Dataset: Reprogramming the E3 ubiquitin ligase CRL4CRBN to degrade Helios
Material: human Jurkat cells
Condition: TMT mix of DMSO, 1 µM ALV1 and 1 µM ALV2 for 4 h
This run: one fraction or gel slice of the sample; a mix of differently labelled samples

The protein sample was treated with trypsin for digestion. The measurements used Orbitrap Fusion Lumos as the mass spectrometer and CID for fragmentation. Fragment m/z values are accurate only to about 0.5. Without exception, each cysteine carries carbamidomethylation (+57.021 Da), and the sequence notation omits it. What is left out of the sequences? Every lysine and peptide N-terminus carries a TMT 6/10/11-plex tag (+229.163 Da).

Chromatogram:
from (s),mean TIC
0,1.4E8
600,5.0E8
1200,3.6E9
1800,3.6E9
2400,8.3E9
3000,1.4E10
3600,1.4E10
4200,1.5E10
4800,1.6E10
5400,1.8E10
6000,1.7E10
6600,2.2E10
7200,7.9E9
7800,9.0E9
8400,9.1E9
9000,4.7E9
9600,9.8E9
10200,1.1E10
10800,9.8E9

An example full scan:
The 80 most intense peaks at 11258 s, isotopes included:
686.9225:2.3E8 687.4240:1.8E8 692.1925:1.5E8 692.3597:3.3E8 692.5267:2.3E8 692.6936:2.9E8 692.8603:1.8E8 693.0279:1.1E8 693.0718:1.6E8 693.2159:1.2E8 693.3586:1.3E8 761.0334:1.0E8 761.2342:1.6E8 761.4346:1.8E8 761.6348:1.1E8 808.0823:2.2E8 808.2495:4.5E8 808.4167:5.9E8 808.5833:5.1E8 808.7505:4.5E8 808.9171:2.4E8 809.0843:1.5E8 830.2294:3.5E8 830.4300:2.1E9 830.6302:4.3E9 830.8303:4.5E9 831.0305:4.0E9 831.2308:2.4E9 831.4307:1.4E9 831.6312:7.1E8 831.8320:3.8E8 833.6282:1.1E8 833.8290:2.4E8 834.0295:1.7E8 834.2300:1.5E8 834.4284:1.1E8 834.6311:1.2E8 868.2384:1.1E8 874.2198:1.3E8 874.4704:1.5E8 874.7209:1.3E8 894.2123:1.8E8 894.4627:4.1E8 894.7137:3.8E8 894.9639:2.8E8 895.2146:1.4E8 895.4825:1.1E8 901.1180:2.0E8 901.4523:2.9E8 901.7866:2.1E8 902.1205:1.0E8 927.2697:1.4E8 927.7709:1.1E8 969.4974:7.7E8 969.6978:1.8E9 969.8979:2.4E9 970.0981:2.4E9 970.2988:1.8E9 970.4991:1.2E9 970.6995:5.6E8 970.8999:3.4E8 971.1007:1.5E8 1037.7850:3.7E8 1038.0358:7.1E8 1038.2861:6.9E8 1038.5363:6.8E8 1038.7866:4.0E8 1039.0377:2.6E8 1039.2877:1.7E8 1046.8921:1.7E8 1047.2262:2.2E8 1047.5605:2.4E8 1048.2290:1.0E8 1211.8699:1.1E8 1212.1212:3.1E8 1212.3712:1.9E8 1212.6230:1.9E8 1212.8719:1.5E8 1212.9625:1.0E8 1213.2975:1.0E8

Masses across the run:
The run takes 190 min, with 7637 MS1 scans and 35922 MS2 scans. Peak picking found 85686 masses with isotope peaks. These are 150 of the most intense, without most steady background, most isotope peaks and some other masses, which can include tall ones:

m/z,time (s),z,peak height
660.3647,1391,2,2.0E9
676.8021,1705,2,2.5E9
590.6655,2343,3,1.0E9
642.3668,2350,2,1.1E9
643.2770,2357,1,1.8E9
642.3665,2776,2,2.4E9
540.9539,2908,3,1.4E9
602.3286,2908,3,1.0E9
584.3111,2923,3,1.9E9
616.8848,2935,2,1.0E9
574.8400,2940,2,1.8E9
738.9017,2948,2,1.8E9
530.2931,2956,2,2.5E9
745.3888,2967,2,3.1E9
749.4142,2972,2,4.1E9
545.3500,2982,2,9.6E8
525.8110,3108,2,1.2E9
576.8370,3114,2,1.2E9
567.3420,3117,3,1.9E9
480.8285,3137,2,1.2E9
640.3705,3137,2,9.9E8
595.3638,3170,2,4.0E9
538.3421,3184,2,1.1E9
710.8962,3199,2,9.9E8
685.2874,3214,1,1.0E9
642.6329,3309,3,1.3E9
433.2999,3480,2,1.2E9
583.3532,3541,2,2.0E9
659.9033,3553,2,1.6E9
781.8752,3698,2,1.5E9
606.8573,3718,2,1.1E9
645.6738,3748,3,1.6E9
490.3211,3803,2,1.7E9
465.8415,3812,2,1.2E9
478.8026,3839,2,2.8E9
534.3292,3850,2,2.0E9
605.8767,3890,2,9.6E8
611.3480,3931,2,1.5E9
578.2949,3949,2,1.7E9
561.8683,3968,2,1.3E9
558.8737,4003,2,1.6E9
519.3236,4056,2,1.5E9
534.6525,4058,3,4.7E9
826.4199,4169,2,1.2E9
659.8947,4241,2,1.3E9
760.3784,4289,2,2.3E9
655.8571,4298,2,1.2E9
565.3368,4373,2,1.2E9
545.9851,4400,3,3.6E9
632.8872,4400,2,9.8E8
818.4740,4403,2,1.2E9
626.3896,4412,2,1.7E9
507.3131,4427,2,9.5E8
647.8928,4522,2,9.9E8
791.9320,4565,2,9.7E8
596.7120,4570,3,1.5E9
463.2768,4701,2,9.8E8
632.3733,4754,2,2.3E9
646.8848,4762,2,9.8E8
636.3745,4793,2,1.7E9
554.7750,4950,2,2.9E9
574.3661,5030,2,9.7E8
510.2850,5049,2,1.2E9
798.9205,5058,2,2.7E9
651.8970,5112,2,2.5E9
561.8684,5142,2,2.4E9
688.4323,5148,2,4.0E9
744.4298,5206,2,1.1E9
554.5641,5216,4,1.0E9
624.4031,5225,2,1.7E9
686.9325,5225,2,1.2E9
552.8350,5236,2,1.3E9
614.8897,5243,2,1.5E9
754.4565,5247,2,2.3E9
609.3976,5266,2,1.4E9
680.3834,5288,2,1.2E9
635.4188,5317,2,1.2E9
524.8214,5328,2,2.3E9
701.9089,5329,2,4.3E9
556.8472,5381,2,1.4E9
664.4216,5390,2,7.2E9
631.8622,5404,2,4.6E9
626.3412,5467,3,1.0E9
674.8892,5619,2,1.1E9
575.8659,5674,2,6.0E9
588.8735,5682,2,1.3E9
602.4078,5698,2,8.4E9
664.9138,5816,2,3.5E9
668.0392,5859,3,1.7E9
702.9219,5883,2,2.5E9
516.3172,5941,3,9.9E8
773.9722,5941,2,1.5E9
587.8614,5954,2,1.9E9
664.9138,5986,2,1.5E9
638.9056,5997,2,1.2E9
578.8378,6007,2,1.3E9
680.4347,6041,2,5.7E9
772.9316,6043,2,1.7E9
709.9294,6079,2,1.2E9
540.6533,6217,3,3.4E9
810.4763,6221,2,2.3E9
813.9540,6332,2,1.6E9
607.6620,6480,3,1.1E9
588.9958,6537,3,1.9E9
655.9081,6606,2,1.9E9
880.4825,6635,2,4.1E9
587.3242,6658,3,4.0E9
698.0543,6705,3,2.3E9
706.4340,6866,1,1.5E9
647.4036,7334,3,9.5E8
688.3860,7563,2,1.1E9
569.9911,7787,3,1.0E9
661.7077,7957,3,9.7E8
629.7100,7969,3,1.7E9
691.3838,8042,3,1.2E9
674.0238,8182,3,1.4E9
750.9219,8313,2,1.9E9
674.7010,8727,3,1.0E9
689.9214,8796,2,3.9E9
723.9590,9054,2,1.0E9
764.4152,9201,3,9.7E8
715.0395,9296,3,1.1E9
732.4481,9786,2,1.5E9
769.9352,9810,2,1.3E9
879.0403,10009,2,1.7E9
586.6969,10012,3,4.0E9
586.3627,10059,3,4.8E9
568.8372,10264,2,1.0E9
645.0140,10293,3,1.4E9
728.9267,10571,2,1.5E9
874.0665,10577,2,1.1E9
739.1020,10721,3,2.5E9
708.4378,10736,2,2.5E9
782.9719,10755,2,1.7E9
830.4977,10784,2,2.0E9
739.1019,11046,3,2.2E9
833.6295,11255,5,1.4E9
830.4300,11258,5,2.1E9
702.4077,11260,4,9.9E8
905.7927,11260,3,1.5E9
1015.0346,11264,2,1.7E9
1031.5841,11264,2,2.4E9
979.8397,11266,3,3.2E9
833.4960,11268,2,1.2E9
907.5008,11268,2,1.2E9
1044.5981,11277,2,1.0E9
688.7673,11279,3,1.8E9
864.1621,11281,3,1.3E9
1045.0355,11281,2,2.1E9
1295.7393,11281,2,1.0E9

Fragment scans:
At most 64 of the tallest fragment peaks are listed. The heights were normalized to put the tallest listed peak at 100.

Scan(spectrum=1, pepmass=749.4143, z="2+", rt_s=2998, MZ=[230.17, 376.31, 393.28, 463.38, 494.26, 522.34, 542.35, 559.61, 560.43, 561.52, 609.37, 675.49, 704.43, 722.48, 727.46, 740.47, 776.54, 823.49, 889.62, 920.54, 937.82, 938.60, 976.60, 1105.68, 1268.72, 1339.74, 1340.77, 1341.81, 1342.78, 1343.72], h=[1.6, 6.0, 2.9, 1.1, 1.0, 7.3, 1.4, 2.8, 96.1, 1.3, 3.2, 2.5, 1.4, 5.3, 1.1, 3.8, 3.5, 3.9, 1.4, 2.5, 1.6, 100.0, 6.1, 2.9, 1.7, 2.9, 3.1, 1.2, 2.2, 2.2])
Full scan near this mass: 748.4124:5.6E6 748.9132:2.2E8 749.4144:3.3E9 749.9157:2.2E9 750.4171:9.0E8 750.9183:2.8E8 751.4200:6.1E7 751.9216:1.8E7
Matched peaks:
376.31 y1
463.38 y2
560.43 y3
675.49 y4
776.54 y5
889.62 y6
976.60 y7
1105.68 y8
393.28 b1
522.34 b2
609.37 b3
722.48 b4
823.49 b5
938.60 b6
704.43 b4-H2O
920.54 b6-H2O
740.47 prec-H2O++
561.52 y3 M+1
Sequences that fit:
- YESLTDPSK 99%

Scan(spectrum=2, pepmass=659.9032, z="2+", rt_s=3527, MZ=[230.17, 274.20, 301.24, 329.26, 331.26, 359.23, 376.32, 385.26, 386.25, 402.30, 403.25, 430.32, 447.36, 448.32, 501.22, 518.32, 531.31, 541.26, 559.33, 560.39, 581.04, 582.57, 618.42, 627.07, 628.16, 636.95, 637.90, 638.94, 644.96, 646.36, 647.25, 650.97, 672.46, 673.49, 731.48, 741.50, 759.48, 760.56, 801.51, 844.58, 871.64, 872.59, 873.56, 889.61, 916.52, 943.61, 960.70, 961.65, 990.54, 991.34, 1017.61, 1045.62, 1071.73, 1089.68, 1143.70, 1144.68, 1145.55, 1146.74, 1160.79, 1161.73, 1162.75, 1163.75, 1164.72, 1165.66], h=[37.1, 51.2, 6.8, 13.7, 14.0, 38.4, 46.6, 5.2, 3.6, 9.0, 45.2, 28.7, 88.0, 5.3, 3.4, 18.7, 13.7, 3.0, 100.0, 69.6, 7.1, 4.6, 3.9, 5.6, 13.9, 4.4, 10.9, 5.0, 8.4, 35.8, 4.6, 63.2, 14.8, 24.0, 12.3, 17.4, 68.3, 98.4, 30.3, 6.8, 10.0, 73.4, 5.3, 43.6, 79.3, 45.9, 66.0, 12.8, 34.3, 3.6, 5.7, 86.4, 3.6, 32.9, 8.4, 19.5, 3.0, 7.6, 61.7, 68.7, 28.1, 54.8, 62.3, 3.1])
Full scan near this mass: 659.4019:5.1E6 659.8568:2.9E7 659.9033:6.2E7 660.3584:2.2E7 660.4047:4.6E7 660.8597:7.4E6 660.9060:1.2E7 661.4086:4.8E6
Matched peaks:
376.32 y1
447.36 y2
673.49 y4
760.56 y5
889.61 y6
960.70 y7
359.23 b1
430.32 b2
559.33 b3
646.36 b4
759.48 b5
872.59 b6
943.61 b7
871.64 y6-H2O
541.26 b3-H2O
741.50 b5-H2O
331.26 a1
402.30 a2
531.31 a3
618.42 a4
731.48 a5
844.58 a6
650.97 prec-H2O++
448.32 y2 M+1
647.25 b4 M+1
873.56 b6 M+1
961.65 y7 M+1
Sequences that fit:
- EAESLIAK 99%

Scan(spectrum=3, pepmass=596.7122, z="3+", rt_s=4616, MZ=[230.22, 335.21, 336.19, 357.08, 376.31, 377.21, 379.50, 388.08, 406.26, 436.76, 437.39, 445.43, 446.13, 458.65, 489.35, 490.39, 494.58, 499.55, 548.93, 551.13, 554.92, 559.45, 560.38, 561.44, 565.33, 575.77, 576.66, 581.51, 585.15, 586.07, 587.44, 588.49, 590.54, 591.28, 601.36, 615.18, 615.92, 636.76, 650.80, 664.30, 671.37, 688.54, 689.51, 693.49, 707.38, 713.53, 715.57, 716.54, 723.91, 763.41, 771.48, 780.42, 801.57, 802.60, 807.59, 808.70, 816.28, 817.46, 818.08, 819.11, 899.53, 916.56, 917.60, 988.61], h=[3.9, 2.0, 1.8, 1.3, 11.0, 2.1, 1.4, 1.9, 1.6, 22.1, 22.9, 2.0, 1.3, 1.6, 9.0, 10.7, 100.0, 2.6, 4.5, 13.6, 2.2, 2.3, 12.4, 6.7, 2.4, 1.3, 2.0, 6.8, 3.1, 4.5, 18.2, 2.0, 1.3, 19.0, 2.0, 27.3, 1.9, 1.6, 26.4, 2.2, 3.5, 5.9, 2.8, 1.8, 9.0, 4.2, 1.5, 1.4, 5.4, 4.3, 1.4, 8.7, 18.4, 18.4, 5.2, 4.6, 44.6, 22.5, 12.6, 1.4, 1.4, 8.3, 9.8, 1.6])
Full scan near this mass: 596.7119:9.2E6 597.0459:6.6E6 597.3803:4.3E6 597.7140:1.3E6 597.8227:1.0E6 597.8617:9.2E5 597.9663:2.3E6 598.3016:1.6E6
Matched peaks:
376.31 y1
489.35 y2
560.38 y3
688.54 y4
801.57 y5
916.56 y6
723.91 y9++
436.76 b4++
494.58 b5++
551.13 b6++
615.18 b7++
650.80 b8++
707.38 b9++
671.37 y4-NH3
377.21 y1 M+1
689.51 y4 M+1
Sequences that fit:
- LKGDDLQAIK 99%

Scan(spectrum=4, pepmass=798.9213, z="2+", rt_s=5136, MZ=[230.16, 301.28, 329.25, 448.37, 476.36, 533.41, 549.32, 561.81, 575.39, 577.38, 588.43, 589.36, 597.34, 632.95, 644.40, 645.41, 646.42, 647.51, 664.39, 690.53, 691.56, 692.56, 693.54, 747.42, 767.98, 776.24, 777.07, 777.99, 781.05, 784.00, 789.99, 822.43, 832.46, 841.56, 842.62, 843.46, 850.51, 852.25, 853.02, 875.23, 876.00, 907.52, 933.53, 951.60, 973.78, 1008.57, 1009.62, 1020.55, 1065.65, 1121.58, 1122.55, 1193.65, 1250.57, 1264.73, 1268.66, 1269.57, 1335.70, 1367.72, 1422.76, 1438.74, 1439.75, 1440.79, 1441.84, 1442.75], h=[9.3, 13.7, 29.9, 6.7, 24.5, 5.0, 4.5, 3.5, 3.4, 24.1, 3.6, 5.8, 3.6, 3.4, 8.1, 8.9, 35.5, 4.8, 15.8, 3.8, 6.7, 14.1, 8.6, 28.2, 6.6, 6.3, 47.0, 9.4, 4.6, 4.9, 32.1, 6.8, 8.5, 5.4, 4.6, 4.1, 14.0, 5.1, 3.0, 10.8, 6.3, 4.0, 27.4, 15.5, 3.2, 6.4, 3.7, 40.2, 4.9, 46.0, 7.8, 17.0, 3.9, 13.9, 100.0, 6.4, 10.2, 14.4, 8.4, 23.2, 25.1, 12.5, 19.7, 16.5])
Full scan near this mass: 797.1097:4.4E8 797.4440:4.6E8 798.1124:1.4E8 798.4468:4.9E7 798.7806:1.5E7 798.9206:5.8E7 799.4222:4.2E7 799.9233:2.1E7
Matched peaks:
589.36 y7
646.42 y8
747.42 y9
1020.55 y11
1121.58 y12
1268.66 y13
329.25 b1
476.36 b2
577.38 b3
664.39 b4
850.51 b5
951.60 b6
1008.57 b7
1065.65 b8
1193.65 b10
1264.73 b11
1335.70 b12
1422.76 b13
1250.57 y13-H2O
832.46 b5-H2O
301.28 a1
448.37 a2
549.32 a3
822.43 a5
933.53 y10 or b6-H2O
789.99 prec-H2O++
647.51 y8 M+1
1009.62 b7 M+1
1269.57 y13 M+1
Sequences that fit:
- VFTSWTGGGAAASR 99%

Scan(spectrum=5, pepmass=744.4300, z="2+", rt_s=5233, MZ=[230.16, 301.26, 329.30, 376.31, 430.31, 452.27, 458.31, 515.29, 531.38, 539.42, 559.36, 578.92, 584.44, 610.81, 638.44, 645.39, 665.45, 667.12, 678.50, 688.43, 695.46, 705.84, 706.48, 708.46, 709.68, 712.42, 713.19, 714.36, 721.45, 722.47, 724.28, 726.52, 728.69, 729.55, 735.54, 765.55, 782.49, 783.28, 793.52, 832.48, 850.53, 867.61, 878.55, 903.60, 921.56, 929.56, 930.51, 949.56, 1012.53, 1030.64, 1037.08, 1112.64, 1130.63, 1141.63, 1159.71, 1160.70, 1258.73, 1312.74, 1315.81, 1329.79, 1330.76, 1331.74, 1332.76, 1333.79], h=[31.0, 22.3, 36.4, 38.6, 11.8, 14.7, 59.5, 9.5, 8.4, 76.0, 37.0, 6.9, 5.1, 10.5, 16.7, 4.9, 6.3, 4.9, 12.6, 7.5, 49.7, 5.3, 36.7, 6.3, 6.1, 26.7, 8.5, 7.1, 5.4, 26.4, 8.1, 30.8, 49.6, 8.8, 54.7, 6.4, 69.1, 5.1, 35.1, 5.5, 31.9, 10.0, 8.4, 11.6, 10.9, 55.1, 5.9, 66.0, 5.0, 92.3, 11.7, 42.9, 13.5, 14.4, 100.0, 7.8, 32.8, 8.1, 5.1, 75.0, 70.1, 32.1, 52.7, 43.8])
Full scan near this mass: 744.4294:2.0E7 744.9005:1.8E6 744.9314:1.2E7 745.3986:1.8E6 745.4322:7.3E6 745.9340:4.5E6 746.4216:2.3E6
Matched peaks:
376.31 y1
539.42 y2
638.44 y3
695.46 y4
782.49 y5
929.56 y6
1030.64 y7
1159.71 y8
329.30 b1
458.31 b2
559.36 b3
706.48 b4
793.52 b5
850.53 b6
949.56 b7
1112.64 b8
1012.53 y7-H2O
1141.63 y8-H2O
688.43 b4-H2O
832.48 b6-H2O
301.26 a1
430.31 a2
531.38 a3
921.56 a7
678.50 y4-NH3 or a4
735.54 prec-H2O++
930.51 y6 M+1
1160.70 y8 M+1
Sequences that fit:
- VETFSGVYK 99%

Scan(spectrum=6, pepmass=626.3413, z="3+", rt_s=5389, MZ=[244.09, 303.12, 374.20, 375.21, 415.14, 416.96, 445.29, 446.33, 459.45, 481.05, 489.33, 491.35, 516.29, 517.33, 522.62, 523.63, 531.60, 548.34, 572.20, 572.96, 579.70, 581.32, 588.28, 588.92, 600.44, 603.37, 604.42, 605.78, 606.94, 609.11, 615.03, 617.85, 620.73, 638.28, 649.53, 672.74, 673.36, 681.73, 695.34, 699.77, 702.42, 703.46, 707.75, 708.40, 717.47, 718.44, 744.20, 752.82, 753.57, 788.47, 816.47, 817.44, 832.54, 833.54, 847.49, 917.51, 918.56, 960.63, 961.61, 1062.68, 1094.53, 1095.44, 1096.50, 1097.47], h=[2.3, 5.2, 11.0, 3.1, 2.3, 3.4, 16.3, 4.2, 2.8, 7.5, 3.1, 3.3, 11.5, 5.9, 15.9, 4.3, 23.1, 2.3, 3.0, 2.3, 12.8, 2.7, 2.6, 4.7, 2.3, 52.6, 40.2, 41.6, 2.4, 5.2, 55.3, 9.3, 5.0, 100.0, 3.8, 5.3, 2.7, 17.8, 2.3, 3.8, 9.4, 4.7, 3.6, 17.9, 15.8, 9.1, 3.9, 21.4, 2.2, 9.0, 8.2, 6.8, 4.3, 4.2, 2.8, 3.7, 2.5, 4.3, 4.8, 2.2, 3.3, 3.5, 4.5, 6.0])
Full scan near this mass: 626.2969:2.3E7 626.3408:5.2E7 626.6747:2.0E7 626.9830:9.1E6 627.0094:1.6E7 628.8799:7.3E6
Matched peaks:
303.12 y2
374.20 y3
445.29 y4
516.29 y5
603.37 y6
702.42 y7
816.47 y8
917.51 y9
459.45 y9++
491.35 b2
717.47 b4
832.54 b5
960.63 b6
531.60 b7++
638.28 b9++
681.73 b10++
752.82 b12++
375.21 y3 M+1
446.33 y4 M+1
703.46 y7 M+1
718.44 b4 M+1
918.56 y9 M+1
Sequences that fit:
- NFILDQTNVSAAAQR 99%

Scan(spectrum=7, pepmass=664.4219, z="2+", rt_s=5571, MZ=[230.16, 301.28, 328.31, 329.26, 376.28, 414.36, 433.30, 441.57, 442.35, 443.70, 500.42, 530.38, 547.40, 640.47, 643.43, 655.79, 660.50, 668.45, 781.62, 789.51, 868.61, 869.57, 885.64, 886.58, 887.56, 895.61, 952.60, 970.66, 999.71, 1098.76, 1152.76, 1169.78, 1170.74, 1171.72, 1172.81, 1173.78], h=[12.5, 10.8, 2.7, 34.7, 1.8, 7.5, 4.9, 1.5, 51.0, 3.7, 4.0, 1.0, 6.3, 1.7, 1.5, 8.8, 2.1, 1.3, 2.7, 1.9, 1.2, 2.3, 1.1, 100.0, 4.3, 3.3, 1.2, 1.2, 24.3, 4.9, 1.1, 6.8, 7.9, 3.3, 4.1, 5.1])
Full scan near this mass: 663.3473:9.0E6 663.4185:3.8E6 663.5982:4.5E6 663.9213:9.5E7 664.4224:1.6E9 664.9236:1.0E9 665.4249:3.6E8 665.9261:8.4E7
Matched peaks:
376.28 y1
433.30 y2
547.40 y3
660.50 y4
886.58 y6
443.70 y6++
999.71 y7
500.42 y7++
329.26 b1
442.35 b2
668.45 b4
781.62 b5
895.61 b6
952.60 b7
530.38 y3-NH3
869.57 y6-NH3
301.28 a1
414.36 a2
655.79 prec-H2O++
887.56 y6 M+1
Sequences that fit:
- VIPELNGK 99%

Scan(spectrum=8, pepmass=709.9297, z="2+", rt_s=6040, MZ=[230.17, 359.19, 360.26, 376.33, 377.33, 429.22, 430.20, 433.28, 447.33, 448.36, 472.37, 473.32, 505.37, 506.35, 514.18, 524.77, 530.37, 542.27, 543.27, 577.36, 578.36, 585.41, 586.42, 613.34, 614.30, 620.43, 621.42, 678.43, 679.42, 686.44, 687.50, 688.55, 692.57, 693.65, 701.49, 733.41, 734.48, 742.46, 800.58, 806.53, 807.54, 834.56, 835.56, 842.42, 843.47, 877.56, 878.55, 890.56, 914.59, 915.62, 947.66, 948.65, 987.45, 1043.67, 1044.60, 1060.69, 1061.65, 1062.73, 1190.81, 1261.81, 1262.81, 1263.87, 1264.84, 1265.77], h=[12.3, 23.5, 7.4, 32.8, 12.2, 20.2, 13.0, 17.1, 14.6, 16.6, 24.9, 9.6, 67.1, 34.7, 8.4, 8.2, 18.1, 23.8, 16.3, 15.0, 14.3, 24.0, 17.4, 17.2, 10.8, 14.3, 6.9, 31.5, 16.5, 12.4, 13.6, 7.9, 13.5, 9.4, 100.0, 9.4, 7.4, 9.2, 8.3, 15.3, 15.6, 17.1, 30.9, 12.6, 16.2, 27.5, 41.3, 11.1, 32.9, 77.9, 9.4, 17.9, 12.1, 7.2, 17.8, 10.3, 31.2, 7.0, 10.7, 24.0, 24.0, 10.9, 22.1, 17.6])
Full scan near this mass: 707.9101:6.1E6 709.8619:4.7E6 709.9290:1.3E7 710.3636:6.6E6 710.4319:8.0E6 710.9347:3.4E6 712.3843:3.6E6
Matched peaks:
376.33 y1
505.37 y2
620.43 y3
733.41 y4
834.56 y5
947.66 y6
1060.69 y7
359.19 b1
472.37 b2
585.41 b3
686.44 b4
914.59 b6
360.26 b1 M+1
473.32 b2 M+1
621.42 y3 M+1
Sequences that fit:
- ELLTLDEK 99%

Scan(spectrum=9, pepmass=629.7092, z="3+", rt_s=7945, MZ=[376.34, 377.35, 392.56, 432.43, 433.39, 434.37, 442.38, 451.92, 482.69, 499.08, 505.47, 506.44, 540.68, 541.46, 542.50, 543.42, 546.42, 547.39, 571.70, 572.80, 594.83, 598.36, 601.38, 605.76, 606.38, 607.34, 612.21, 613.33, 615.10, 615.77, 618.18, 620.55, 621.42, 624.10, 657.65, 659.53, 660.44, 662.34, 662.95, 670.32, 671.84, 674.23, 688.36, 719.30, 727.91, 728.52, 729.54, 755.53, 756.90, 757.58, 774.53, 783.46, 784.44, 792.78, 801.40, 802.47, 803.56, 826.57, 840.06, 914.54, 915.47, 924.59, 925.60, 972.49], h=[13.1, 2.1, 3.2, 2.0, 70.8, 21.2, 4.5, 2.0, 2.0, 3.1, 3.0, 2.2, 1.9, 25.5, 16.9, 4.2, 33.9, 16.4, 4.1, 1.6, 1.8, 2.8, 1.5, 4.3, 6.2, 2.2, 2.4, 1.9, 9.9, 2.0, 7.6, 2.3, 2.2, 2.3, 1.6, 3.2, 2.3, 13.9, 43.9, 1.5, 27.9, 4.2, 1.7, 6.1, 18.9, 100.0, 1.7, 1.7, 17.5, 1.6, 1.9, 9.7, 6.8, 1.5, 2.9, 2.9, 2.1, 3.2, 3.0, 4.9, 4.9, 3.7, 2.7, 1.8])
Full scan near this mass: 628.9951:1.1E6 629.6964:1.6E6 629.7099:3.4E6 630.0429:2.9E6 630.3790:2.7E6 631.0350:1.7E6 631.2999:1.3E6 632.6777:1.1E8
Matched peaks:
376.34 y1
433.39 y2
546.42 y3
659.53 y4
442.38 b2
541.46 b3
924.59 b7
615.10 b10++
671.84 b11++
727.91 b12++
756.90 b13++
620.55 b4-H2O
662.34 b11-H2O++
377.35 y1 M+1
434.37 y2 M+1
547.39 y3 M+1
925.60 b7 M+1
Sequences that fit:
- LVVPASQCGSLIGK 99%

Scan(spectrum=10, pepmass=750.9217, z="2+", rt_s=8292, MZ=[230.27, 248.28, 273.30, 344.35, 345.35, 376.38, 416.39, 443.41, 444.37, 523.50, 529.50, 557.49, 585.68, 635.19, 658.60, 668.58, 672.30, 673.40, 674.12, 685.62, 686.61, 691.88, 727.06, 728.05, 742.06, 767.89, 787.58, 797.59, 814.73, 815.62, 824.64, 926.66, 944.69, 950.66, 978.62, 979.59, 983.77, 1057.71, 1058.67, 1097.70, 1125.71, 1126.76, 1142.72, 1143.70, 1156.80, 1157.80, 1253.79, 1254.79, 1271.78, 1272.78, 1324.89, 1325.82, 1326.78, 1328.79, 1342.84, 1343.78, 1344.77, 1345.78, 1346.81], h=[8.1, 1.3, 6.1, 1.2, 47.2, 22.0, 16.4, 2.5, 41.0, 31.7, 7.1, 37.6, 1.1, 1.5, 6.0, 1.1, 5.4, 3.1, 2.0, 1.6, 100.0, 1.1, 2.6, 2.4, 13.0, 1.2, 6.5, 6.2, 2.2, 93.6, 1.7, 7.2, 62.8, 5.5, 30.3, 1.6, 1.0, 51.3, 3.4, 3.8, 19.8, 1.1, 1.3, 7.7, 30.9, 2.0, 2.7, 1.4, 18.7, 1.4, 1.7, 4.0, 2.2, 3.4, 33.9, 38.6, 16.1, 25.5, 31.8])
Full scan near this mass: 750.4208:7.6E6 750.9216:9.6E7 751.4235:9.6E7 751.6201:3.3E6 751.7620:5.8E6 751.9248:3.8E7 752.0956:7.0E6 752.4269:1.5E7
Matched peaks:
376.38 y1
523.50 y2
815.62 y4
944.69 y5
1057.71 y6
1156.80 y7
345.35 b1
444.37 b2
557.49 b3
978.62 b6
1125.71 b7
926.66 y5-H2O
416.39 a2
529.50 a3
658.60 a4
787.58 a5
950.66 a6
1097.70 a7
686.61 y3 or b4
742.06 prec-H2O++
979.59 b6 M+1
1058.67 y6 M+1
1126.76 b7 M+1
1157.80 y7 M+1
Sequences that fit:
- DVIEEYFK 99%

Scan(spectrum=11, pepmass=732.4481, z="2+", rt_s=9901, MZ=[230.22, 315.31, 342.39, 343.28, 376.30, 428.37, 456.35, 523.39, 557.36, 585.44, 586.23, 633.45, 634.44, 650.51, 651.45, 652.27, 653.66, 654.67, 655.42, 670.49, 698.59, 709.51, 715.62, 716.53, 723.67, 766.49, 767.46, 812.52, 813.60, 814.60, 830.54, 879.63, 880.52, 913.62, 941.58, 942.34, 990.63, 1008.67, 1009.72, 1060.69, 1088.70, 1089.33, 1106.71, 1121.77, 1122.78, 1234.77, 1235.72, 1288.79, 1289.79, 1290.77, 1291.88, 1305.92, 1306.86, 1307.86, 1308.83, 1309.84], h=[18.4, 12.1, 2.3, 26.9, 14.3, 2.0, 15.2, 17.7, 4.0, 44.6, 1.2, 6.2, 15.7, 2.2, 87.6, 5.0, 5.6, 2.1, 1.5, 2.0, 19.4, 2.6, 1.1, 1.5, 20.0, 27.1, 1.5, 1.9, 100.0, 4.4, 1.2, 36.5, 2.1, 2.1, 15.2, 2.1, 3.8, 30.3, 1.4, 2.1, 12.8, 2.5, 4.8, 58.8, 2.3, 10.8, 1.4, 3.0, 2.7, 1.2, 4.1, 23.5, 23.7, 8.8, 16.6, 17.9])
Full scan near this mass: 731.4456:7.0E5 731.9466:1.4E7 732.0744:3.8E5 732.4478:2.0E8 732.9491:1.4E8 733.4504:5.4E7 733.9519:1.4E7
Matched peaks:
376.30 y1
523.39 y2
651.45 y3
766.49 y4
879.63 y5
1008.67 y6
1121.77 y7
343.28 b1
456.35 b2
585.44 b3
698.59 b4
813.60 b5
941.58 b6
1088.70 b7
633.45 y3-H2O
634.44 y3-NH3
990.63 y6-H2O
315.31 a1
428.37 a2
557.36 a3
670.49 a4
913.62 a6
1060.69 a7
723.67 prec-H2O++
652.27 y3 M+1
767.46 y4 M+1
814.60 b5 M+1
880.52 y5 M+1
1009.72 y6 M+1
1122.78 y7 M+1
Sequences that fit:
- ILELDQFK 99%

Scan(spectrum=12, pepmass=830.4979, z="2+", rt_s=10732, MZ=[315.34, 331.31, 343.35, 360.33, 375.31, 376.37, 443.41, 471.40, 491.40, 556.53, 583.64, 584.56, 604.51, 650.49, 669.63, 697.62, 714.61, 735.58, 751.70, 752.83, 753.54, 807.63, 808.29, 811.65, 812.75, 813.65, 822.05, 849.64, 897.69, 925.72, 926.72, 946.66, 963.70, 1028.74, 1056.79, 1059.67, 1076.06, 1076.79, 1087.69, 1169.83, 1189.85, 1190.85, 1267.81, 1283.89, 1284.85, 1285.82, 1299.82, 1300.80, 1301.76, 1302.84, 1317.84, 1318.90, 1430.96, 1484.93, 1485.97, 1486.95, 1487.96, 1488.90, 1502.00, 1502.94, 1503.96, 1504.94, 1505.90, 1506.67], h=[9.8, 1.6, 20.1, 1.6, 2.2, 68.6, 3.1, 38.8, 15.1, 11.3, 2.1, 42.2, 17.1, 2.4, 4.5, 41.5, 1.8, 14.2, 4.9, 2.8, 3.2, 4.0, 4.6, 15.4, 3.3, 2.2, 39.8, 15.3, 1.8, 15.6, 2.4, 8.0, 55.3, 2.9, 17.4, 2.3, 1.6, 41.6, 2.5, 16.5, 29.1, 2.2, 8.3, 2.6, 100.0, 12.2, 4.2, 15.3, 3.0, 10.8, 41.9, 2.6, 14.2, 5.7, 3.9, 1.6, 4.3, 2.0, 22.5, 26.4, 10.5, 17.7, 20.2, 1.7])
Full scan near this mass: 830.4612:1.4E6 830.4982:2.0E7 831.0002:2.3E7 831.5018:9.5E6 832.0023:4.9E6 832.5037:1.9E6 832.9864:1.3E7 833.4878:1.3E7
Matched peaks:
376.37 y1
491.40 y2
604.51 y3
735.58 y4
849.64 y5
963.70 y6
1076.79 y7
1189.85 y8
1317.84 y9
343.35 b1
471.40 b2
584.56 b3
697.62 b4
811.65 b5
925.72 b6
1056.79 b7
1169.83 b8
1284.85 b9
946.66 y6-NH3
1059.67 y7-NH3
1299.82 y9-H2O
1300.80 y9-NH3
650.49 y9-H2O++
1267.81 b9-NH3
315.34 a1
443.41 a2
556.53 a3
669.63 a4
1028.74 a7
812.75 b5 M+1
926.72 b6 M+1
1190.85 y8 M+1
1285.82 b9 M+1
1301.76 y9-NH3 M+1
1318.90 y9 M+1
Sequences that fit:
- IQLINNMLDK 99%

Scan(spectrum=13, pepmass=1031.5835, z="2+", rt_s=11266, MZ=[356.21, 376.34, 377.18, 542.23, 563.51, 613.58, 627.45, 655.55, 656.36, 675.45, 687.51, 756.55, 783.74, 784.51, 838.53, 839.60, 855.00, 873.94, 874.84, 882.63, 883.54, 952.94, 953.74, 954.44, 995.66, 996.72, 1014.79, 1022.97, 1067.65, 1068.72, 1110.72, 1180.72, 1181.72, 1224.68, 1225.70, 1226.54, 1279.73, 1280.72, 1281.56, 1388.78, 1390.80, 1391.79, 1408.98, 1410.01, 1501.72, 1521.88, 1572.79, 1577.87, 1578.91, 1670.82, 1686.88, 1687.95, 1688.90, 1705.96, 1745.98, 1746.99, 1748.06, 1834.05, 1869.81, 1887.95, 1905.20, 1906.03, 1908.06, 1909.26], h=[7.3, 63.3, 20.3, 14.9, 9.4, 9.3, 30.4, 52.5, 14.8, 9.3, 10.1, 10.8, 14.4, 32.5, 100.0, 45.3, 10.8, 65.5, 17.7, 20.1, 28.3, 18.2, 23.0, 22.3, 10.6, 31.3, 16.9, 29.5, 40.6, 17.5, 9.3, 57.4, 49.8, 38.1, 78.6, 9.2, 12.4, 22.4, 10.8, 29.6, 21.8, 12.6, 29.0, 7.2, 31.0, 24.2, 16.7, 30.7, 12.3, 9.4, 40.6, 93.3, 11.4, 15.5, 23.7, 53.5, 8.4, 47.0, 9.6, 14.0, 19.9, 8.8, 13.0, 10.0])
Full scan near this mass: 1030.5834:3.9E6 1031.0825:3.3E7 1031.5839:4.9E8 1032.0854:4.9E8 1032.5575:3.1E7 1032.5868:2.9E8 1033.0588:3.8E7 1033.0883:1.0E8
Matched peaks:
376.34 y1
675.45 y4
838.53 y5
953.74 y6
1067.65 y7
1180.72 y8
1279.73 y9
1577.87 y12
1745.98 y14
873.94 y14++
542.23 b4
655.55 b5
882.63 b7
995.66 b8
1224.68 b10
1686.88 b14
1390.80 y10-NH3
627.45 a5
377.18 y1 M+1
656.36 b5 M+1
839.60 y5 M+1
1068.72 y7 M+1
1181.72 y8 M+1
1391.79 y10-NH3 M+1
1578.91 y12 M+1
Sequences that fit:
- SPAGLQVLNDYLADK 99%

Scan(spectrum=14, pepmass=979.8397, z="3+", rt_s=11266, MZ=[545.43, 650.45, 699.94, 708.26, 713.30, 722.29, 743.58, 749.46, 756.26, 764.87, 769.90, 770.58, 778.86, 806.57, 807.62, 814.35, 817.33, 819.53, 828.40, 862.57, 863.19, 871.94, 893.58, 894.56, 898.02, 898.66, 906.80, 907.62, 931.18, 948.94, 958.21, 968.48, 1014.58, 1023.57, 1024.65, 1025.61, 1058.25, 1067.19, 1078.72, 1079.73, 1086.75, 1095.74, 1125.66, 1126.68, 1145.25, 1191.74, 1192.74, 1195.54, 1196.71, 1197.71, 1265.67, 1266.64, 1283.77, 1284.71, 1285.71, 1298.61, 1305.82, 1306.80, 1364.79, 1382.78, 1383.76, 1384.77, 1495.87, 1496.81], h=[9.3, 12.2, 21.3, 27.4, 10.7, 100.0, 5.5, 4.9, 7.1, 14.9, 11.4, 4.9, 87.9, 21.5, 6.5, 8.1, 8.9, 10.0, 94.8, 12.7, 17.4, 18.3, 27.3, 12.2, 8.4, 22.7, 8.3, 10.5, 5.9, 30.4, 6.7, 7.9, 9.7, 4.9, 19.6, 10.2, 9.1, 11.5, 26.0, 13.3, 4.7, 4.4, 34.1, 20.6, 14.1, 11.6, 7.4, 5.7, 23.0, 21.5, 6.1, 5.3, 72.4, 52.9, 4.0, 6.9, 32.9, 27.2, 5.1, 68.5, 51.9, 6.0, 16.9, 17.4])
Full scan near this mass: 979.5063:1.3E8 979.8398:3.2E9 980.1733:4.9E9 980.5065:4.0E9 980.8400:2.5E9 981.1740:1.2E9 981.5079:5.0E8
Matched peaks:
650.45 y5
749.46 y6
806.57 y7
893.58 y8
1024.65 y9
1125.66 y10
1196.71 y11
1283.77 y12
1382.78 y13
1495.87 y14
817.33 y15++
545.43 b3
743.58 b5
1078.72 b8
1191.74 b9
1305.82 b10
722.29 b11++
778.86 b12++
828.40 b13++
871.94 b14++
1265.67 y12-H2O
1364.79 y13-H2O
862.57 b14-H2O++
807.62 y7 M+1
894.56 y8 M+1
1025.61 y9 M+1
1079.73 b8 M+1
1126.68 y10 M+1
1192.74 b9 M+1
1197.71 y11 M+1
1266.64 y12-H2O M+1
1284.71 y12 M+1
1306.80 b10 M+1
1383.76 y13 M+1
1496.81 y14 M+1
Sequences that fit:
- LTTPTYGDLNHLVSATMSGVTTCLR 99%

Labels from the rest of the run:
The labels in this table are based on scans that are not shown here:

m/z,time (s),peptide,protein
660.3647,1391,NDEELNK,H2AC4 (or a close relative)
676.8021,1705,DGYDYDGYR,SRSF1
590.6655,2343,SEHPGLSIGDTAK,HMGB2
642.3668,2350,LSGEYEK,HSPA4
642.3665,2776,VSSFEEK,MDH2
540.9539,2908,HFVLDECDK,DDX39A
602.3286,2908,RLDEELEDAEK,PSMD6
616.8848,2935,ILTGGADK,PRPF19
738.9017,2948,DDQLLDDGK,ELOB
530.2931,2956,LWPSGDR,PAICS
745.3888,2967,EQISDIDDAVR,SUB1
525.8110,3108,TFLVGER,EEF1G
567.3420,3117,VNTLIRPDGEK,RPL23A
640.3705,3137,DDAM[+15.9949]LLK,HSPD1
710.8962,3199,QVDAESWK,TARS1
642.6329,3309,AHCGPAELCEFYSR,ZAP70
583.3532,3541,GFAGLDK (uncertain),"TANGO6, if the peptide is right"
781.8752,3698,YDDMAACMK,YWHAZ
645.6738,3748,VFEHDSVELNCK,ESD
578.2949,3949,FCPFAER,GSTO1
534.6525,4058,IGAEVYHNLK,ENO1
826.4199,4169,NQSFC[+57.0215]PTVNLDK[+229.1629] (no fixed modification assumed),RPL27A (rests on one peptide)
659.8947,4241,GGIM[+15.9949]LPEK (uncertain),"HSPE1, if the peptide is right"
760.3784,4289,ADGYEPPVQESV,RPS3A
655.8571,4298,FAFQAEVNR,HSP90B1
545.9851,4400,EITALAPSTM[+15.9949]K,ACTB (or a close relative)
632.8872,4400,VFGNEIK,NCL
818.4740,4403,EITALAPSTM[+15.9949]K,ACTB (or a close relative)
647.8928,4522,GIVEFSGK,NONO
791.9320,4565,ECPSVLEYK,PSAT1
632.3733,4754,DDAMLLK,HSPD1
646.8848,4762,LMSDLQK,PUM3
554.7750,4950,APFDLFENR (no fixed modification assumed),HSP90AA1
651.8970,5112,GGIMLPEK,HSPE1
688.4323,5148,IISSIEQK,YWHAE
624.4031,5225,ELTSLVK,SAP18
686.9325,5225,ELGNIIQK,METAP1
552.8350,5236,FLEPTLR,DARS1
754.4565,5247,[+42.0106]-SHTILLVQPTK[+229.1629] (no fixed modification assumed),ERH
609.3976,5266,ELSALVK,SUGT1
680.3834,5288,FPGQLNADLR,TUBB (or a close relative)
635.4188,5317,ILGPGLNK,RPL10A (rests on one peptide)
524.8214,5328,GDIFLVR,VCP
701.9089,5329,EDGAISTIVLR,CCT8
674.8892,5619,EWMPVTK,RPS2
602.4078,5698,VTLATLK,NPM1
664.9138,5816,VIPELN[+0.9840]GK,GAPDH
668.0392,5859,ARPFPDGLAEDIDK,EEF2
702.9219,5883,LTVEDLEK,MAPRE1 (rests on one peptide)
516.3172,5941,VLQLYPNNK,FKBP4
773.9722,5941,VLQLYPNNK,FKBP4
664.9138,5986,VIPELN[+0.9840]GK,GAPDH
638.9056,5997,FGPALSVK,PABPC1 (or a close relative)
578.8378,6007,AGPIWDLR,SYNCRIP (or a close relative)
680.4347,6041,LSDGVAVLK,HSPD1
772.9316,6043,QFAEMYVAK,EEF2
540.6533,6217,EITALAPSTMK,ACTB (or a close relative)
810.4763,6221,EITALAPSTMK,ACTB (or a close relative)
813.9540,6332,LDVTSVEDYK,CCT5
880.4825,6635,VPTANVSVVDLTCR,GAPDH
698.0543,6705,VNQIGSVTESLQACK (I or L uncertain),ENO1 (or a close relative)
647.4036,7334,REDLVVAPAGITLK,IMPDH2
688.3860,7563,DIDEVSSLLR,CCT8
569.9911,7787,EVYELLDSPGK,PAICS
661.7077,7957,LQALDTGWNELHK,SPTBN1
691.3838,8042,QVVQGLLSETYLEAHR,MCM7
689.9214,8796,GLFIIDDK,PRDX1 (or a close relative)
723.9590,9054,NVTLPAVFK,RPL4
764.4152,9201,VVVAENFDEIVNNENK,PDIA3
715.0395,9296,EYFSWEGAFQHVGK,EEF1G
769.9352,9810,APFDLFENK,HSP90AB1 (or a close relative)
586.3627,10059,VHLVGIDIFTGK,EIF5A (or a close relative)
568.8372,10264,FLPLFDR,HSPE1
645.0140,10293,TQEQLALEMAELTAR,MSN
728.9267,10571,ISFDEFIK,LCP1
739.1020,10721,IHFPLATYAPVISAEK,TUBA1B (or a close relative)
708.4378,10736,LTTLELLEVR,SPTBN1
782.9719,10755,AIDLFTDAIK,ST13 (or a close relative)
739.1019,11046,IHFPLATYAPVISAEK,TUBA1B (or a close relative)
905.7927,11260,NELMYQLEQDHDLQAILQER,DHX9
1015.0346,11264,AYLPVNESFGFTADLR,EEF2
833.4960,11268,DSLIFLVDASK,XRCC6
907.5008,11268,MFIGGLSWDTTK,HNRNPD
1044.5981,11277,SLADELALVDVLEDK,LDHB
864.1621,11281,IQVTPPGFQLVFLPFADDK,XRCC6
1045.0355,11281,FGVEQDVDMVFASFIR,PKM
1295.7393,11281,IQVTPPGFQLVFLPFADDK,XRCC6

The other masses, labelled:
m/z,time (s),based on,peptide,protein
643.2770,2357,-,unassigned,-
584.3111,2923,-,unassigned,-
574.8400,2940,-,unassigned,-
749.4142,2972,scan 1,YESLTDPSK,HSP90AA1 (or a close relative)
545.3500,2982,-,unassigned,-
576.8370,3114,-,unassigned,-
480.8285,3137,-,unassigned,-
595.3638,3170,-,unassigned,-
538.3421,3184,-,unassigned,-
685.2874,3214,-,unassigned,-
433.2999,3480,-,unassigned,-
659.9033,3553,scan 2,EAESLIAK,CCT2
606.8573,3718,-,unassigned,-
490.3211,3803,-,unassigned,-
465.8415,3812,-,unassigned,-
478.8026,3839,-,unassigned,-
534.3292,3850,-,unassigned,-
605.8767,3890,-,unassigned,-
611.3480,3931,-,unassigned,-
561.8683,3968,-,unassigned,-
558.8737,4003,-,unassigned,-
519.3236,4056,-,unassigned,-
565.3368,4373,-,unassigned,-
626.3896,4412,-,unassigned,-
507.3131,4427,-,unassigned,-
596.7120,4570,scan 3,LKGDDLQAIK,HNRNPC (or a close relative)
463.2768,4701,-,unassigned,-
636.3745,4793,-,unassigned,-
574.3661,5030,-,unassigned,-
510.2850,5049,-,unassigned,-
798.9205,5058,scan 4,VFTSWTGGGAAASR,"Protease 1 (P15636) of Achromobacter lyticus, a contaminant"
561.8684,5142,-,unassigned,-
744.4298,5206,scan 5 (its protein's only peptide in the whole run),VETFSGVYK,RPS7 (rests on one peptide)
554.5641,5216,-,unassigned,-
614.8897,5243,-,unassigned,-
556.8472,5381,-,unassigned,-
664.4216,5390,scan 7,VIPELNGK,GAPDH
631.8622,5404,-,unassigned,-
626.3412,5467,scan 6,NFILDQTNVSAAAQR,HNRNPU
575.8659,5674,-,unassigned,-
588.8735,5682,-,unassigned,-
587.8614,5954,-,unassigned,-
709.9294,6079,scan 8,ELLTLDEK,RPS9
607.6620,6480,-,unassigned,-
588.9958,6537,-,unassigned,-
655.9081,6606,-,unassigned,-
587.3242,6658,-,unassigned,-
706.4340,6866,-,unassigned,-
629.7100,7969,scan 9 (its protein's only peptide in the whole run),LVVPASQCGSLIGK,PCBP2 (or a close relative) (rests on one peptide)
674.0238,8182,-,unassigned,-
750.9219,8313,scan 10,DVIEEYFK,RPS12
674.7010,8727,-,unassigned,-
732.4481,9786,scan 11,ILELDQFK,XRCC6
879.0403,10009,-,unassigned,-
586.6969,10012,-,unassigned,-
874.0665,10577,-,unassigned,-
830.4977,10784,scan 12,IQLINNMLDK,PGK1
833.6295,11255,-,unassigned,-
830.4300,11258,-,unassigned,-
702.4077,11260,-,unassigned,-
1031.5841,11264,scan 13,SPAGLQVLNDYLADK,EEF1B2
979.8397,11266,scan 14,LTTPTYGDLNHLVSATMSGVTTCLR,TUBB (or a close relative)
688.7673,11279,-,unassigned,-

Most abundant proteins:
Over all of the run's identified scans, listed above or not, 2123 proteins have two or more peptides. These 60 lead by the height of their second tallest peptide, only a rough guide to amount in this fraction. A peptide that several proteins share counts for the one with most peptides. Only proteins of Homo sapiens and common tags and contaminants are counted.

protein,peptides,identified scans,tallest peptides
"Heat shock protein HSP 90-alpha (HSP90AA1, P07900)",25,106,7.4E9 4.1E9 2.9E9
"Glyceraldehyde-3-phosphate dehydrogenase (GAPDH, P04406)",20,79,7.2E9 4.1E9 5.5E8
"Alpha-enolase (ENO1, P06733)",14,55,4.7E9 2.3E9 3.3E8
"60 kDa heat shock protein, mitochondrial (HSPD1, P10809)",12,41,5.7E9 2.3E9 1.7E8
"Actin, cytoplasmic 1 (ACTB, P60709)",23,95,2.3E9 2.0E9 3.0E8
"Elongation factor 2 (EEF2, P13639)",17,49,1.7E9 1.7E9 1.7E9
"X-ray repair cross-complementing protein 6 (XRCC6, P12956)",10,20,1.5E9 1.3E9 1.2E9
"Tubulin beta chain (TUBB, P07437)",24,60,3.2E9 1.2E9 8.2E8
"T-complex protein 1 subunit theta (CCT8, P50990)",12,51,4.3E9 1.1E9 3.0E8
"Elongation factor 1-gamma (EEF1G, P26641)",8,17,1.2E9 1.1E9 8.6E8
"L-lactate dehydrogenase B chain (LDHB, P07195)",4,63,1.0E9 1.0E9 2.4E7
"10 kDa heat shock protein, mitochondrial (HSPE1, P61604)",4,21,2.5E9 1.0E9 1.8E7
"Bifunctional phosphoribosylaminoimidazole carboxylase/phosphoribosylaminoimidazole succinocarboxamide synthetase (PAICS, P22234)",5,13,2.5E9 1.0E9 7.2E8
"Spectrin beta chain, non-erythrocytic 1 (SPTBN1, Q01082)",25,38,2.5E9 9.7E8 1.8E8
"ATP-dependent RNA helicase A (DHX9, Q08211)",11,45,1.5E9 9.5E8 8.5E8
"6-phosphogluconate dehydrogenase, decarboxylating (PGD, P52209)",7,13,1.5E9 9.5E8 5.0E7
"Heterogeneous nuclear ribonucleoprotein U (HNRNPU, Q00839)",14,28,1.0E9 8.9E8 6.1E8
"Moesin (MSN, P26038)",12,45,1.4E9 8.8E8 2.1E8
"Heat shock protein HSP 90-beta (HSP90AB1, P08238)",22,36,1.3E9 8.0E8 2.2E8
"T-complex protein 1 subunit epsilon (CCT5, P48643)",7,19,1.6E9 7.8E8 2.6E7
"Small ribosomal subunit protein eS1 (RPS3A, P61247)",5,21,2.3E9 7.2E8 5.7E7
"S-formylglutathione hydrolase (ESD, P10768)",2,9,1.6E9 7.2E8
"Heat shock cognate 71 kDa protein (HSPA8, P11142)",32,54,3.3E9 7.1E8 3.4E8
"Ubiquitin carboxyl-terminal hydrolase 14 (USP14, P54578)",9,27,7.9E8 6.9E8 1.4E8
"T-complex protein 1 subunit beta (CCT2, P78371)",9,22,1.6E9 6.8E8 2.9E8
"Small ribosomal subunit protein eS8 (RPS8, P62241)",6,12,1.0E9 6.8E8 1.3E8
"Pre-mRNA-processing factor 19 (PRPF19, Q9UMS4)",6,14,1.0E9 6.5E8 5.5E8
"14-3-3 protein epsilon (YWHAE, P62258)",11,23,4.0E9 6.3E8 1.4E8
"Elongin-B (ELOB, Q15370)",3,8,1.8E9 6.0E8 5.8E7
"DNA-dependent protein kinase catalytic subunit (PRKDC, P78527)",23,30,6.3E8 5.9E8 5.6E8
"Peroxiredoxin-6 (PRDX6, P30041)",4,6,8.8E8 5.6E8 4.5E7
"Protein disulfide-isomerase (P4HB, P07237)",4,7,7.0E8 5.4E8 7.8E7
"Serine/threonine-protein kinase PAK 2 (PAK2, Q13177)",9,18,5.8E8 5.2E8 3.8E8
"Splicing factor, proline- and glutamine-rich (SFPQ, P23246)",6,13,9.0E8 4.8E8 2.7E7
"eIF5-mimic protein 2 (BZW1, Q7L1Q6)",3,6,8.2E8 4.8E8 5.9E6
"Myosin-9 (MYH9, P35579)",24,42,5.2E8 4.7E8 2.2E8
"Interleukin enhancer-binding factor 3 (ILF3, Q12906)",9,17,1.5E9 4.6E8 8.9E7
"Enhancer of rudimentary homolog (ERH, P84090)",2,8,2.3E9 4.5E8
"Rho GDP-dissociation inhibitor 2 (ARHGDIB, P52566)",5,23,6.8E8 4.4E8 4.2E7
"26S proteasome non-ATPase regulatory subunit 13 (PSMD13, Q9UNM6)",6,13,5.8E8 4.4E8 5.3E7
"Aspartate--tRNA ligase, cytoplasmic (DARS1, P14868)",6,13,1.3E9 4.3E8 2.7E8
"Ubiquitin-like modifier-activating enzyme 1 (UBA1, P22314)",13,30,5.3E8 4.1E8 2.0E8
"F-box-like/WD repeat-containing protein TBL1XR1 (TBL1XR1, Q9BZK7)",3,4,5.1E8 4.1E8 3.7E6
"Tubulin alpha-1B chain (TUBA1B, P68363) (or a close relative)",20,50,2.5E9 4.0E8 1.3E8
"Eukaryotic translation initiation factor 4 gamma 1 (EIF4G1, Q04637)",4,14,6.5E8 4.0E8 6.4E6
"Filamin-A (FLNA, P21333)",23,34,6.2E8 3.9E8 1.2E8
"Eukaryotic translation initiation factor 3 subunit I (EIF3I, Q13347)",3,18,5.3E8 3.9E8 5.4E7
"DNA topoisomerase 2-beta (TOP2B, Q02880)",13,20,4.0E8 3.8E8 2.1E8
"T-complex protein 1 subunit eta (CCT7, Q99832)",6,7,8.7E8 3.8E8 4.8E7
"Isoform 3 of Nucleoside diphosphate kinase B (NME2, P22392-2) (or a close relative)",8,13,6.1E8 3.7E8 3.0E8
"Adenosylhomocysteinase (AHCY, P23526)",7,12,1.6E9 3.7E8 9.2E7
"Heat shock protein 105 kDa (HSPH1, Q92598)",8,9,5.6E8 3.7E8 2.3E8
"Flap endonuclease 1 (FEN1, P39748)",4,4,5.9E8 3.7E8 3.4E7
"Heat shock 70 kDa protein 4 (HSPA4, P34932)",13,35,1.1E9 3.6E8 1.9E8
"Non-selective voltage-gated ion channel VDAC1 (VDAC1, P21796)",8,16,5.8E8 3.6E8 3.5E8
"26S proteasome regulatory subunit 8 (PSMC5, P62195)",3,7,6.4E8 3.5E8 2.7E6
"DNA topoisomerase 2-alpha (TOP2A, P11388)",8,23,6.6E8 3.4E8 2.8E8
"Poly [ADP-ribose] polymerase 1 (PARP1, P09874)",7,17,6.1E8 3.4E8 2.2E8
"Sorting nexin-2 (SNX2, O60749)",5,9,5.5E8 3.4E8 4.0E7
"MICOS complex subunit MIC60 (IMMT, Q16891)",5,6,4.4E8 3.4E8 5.5E7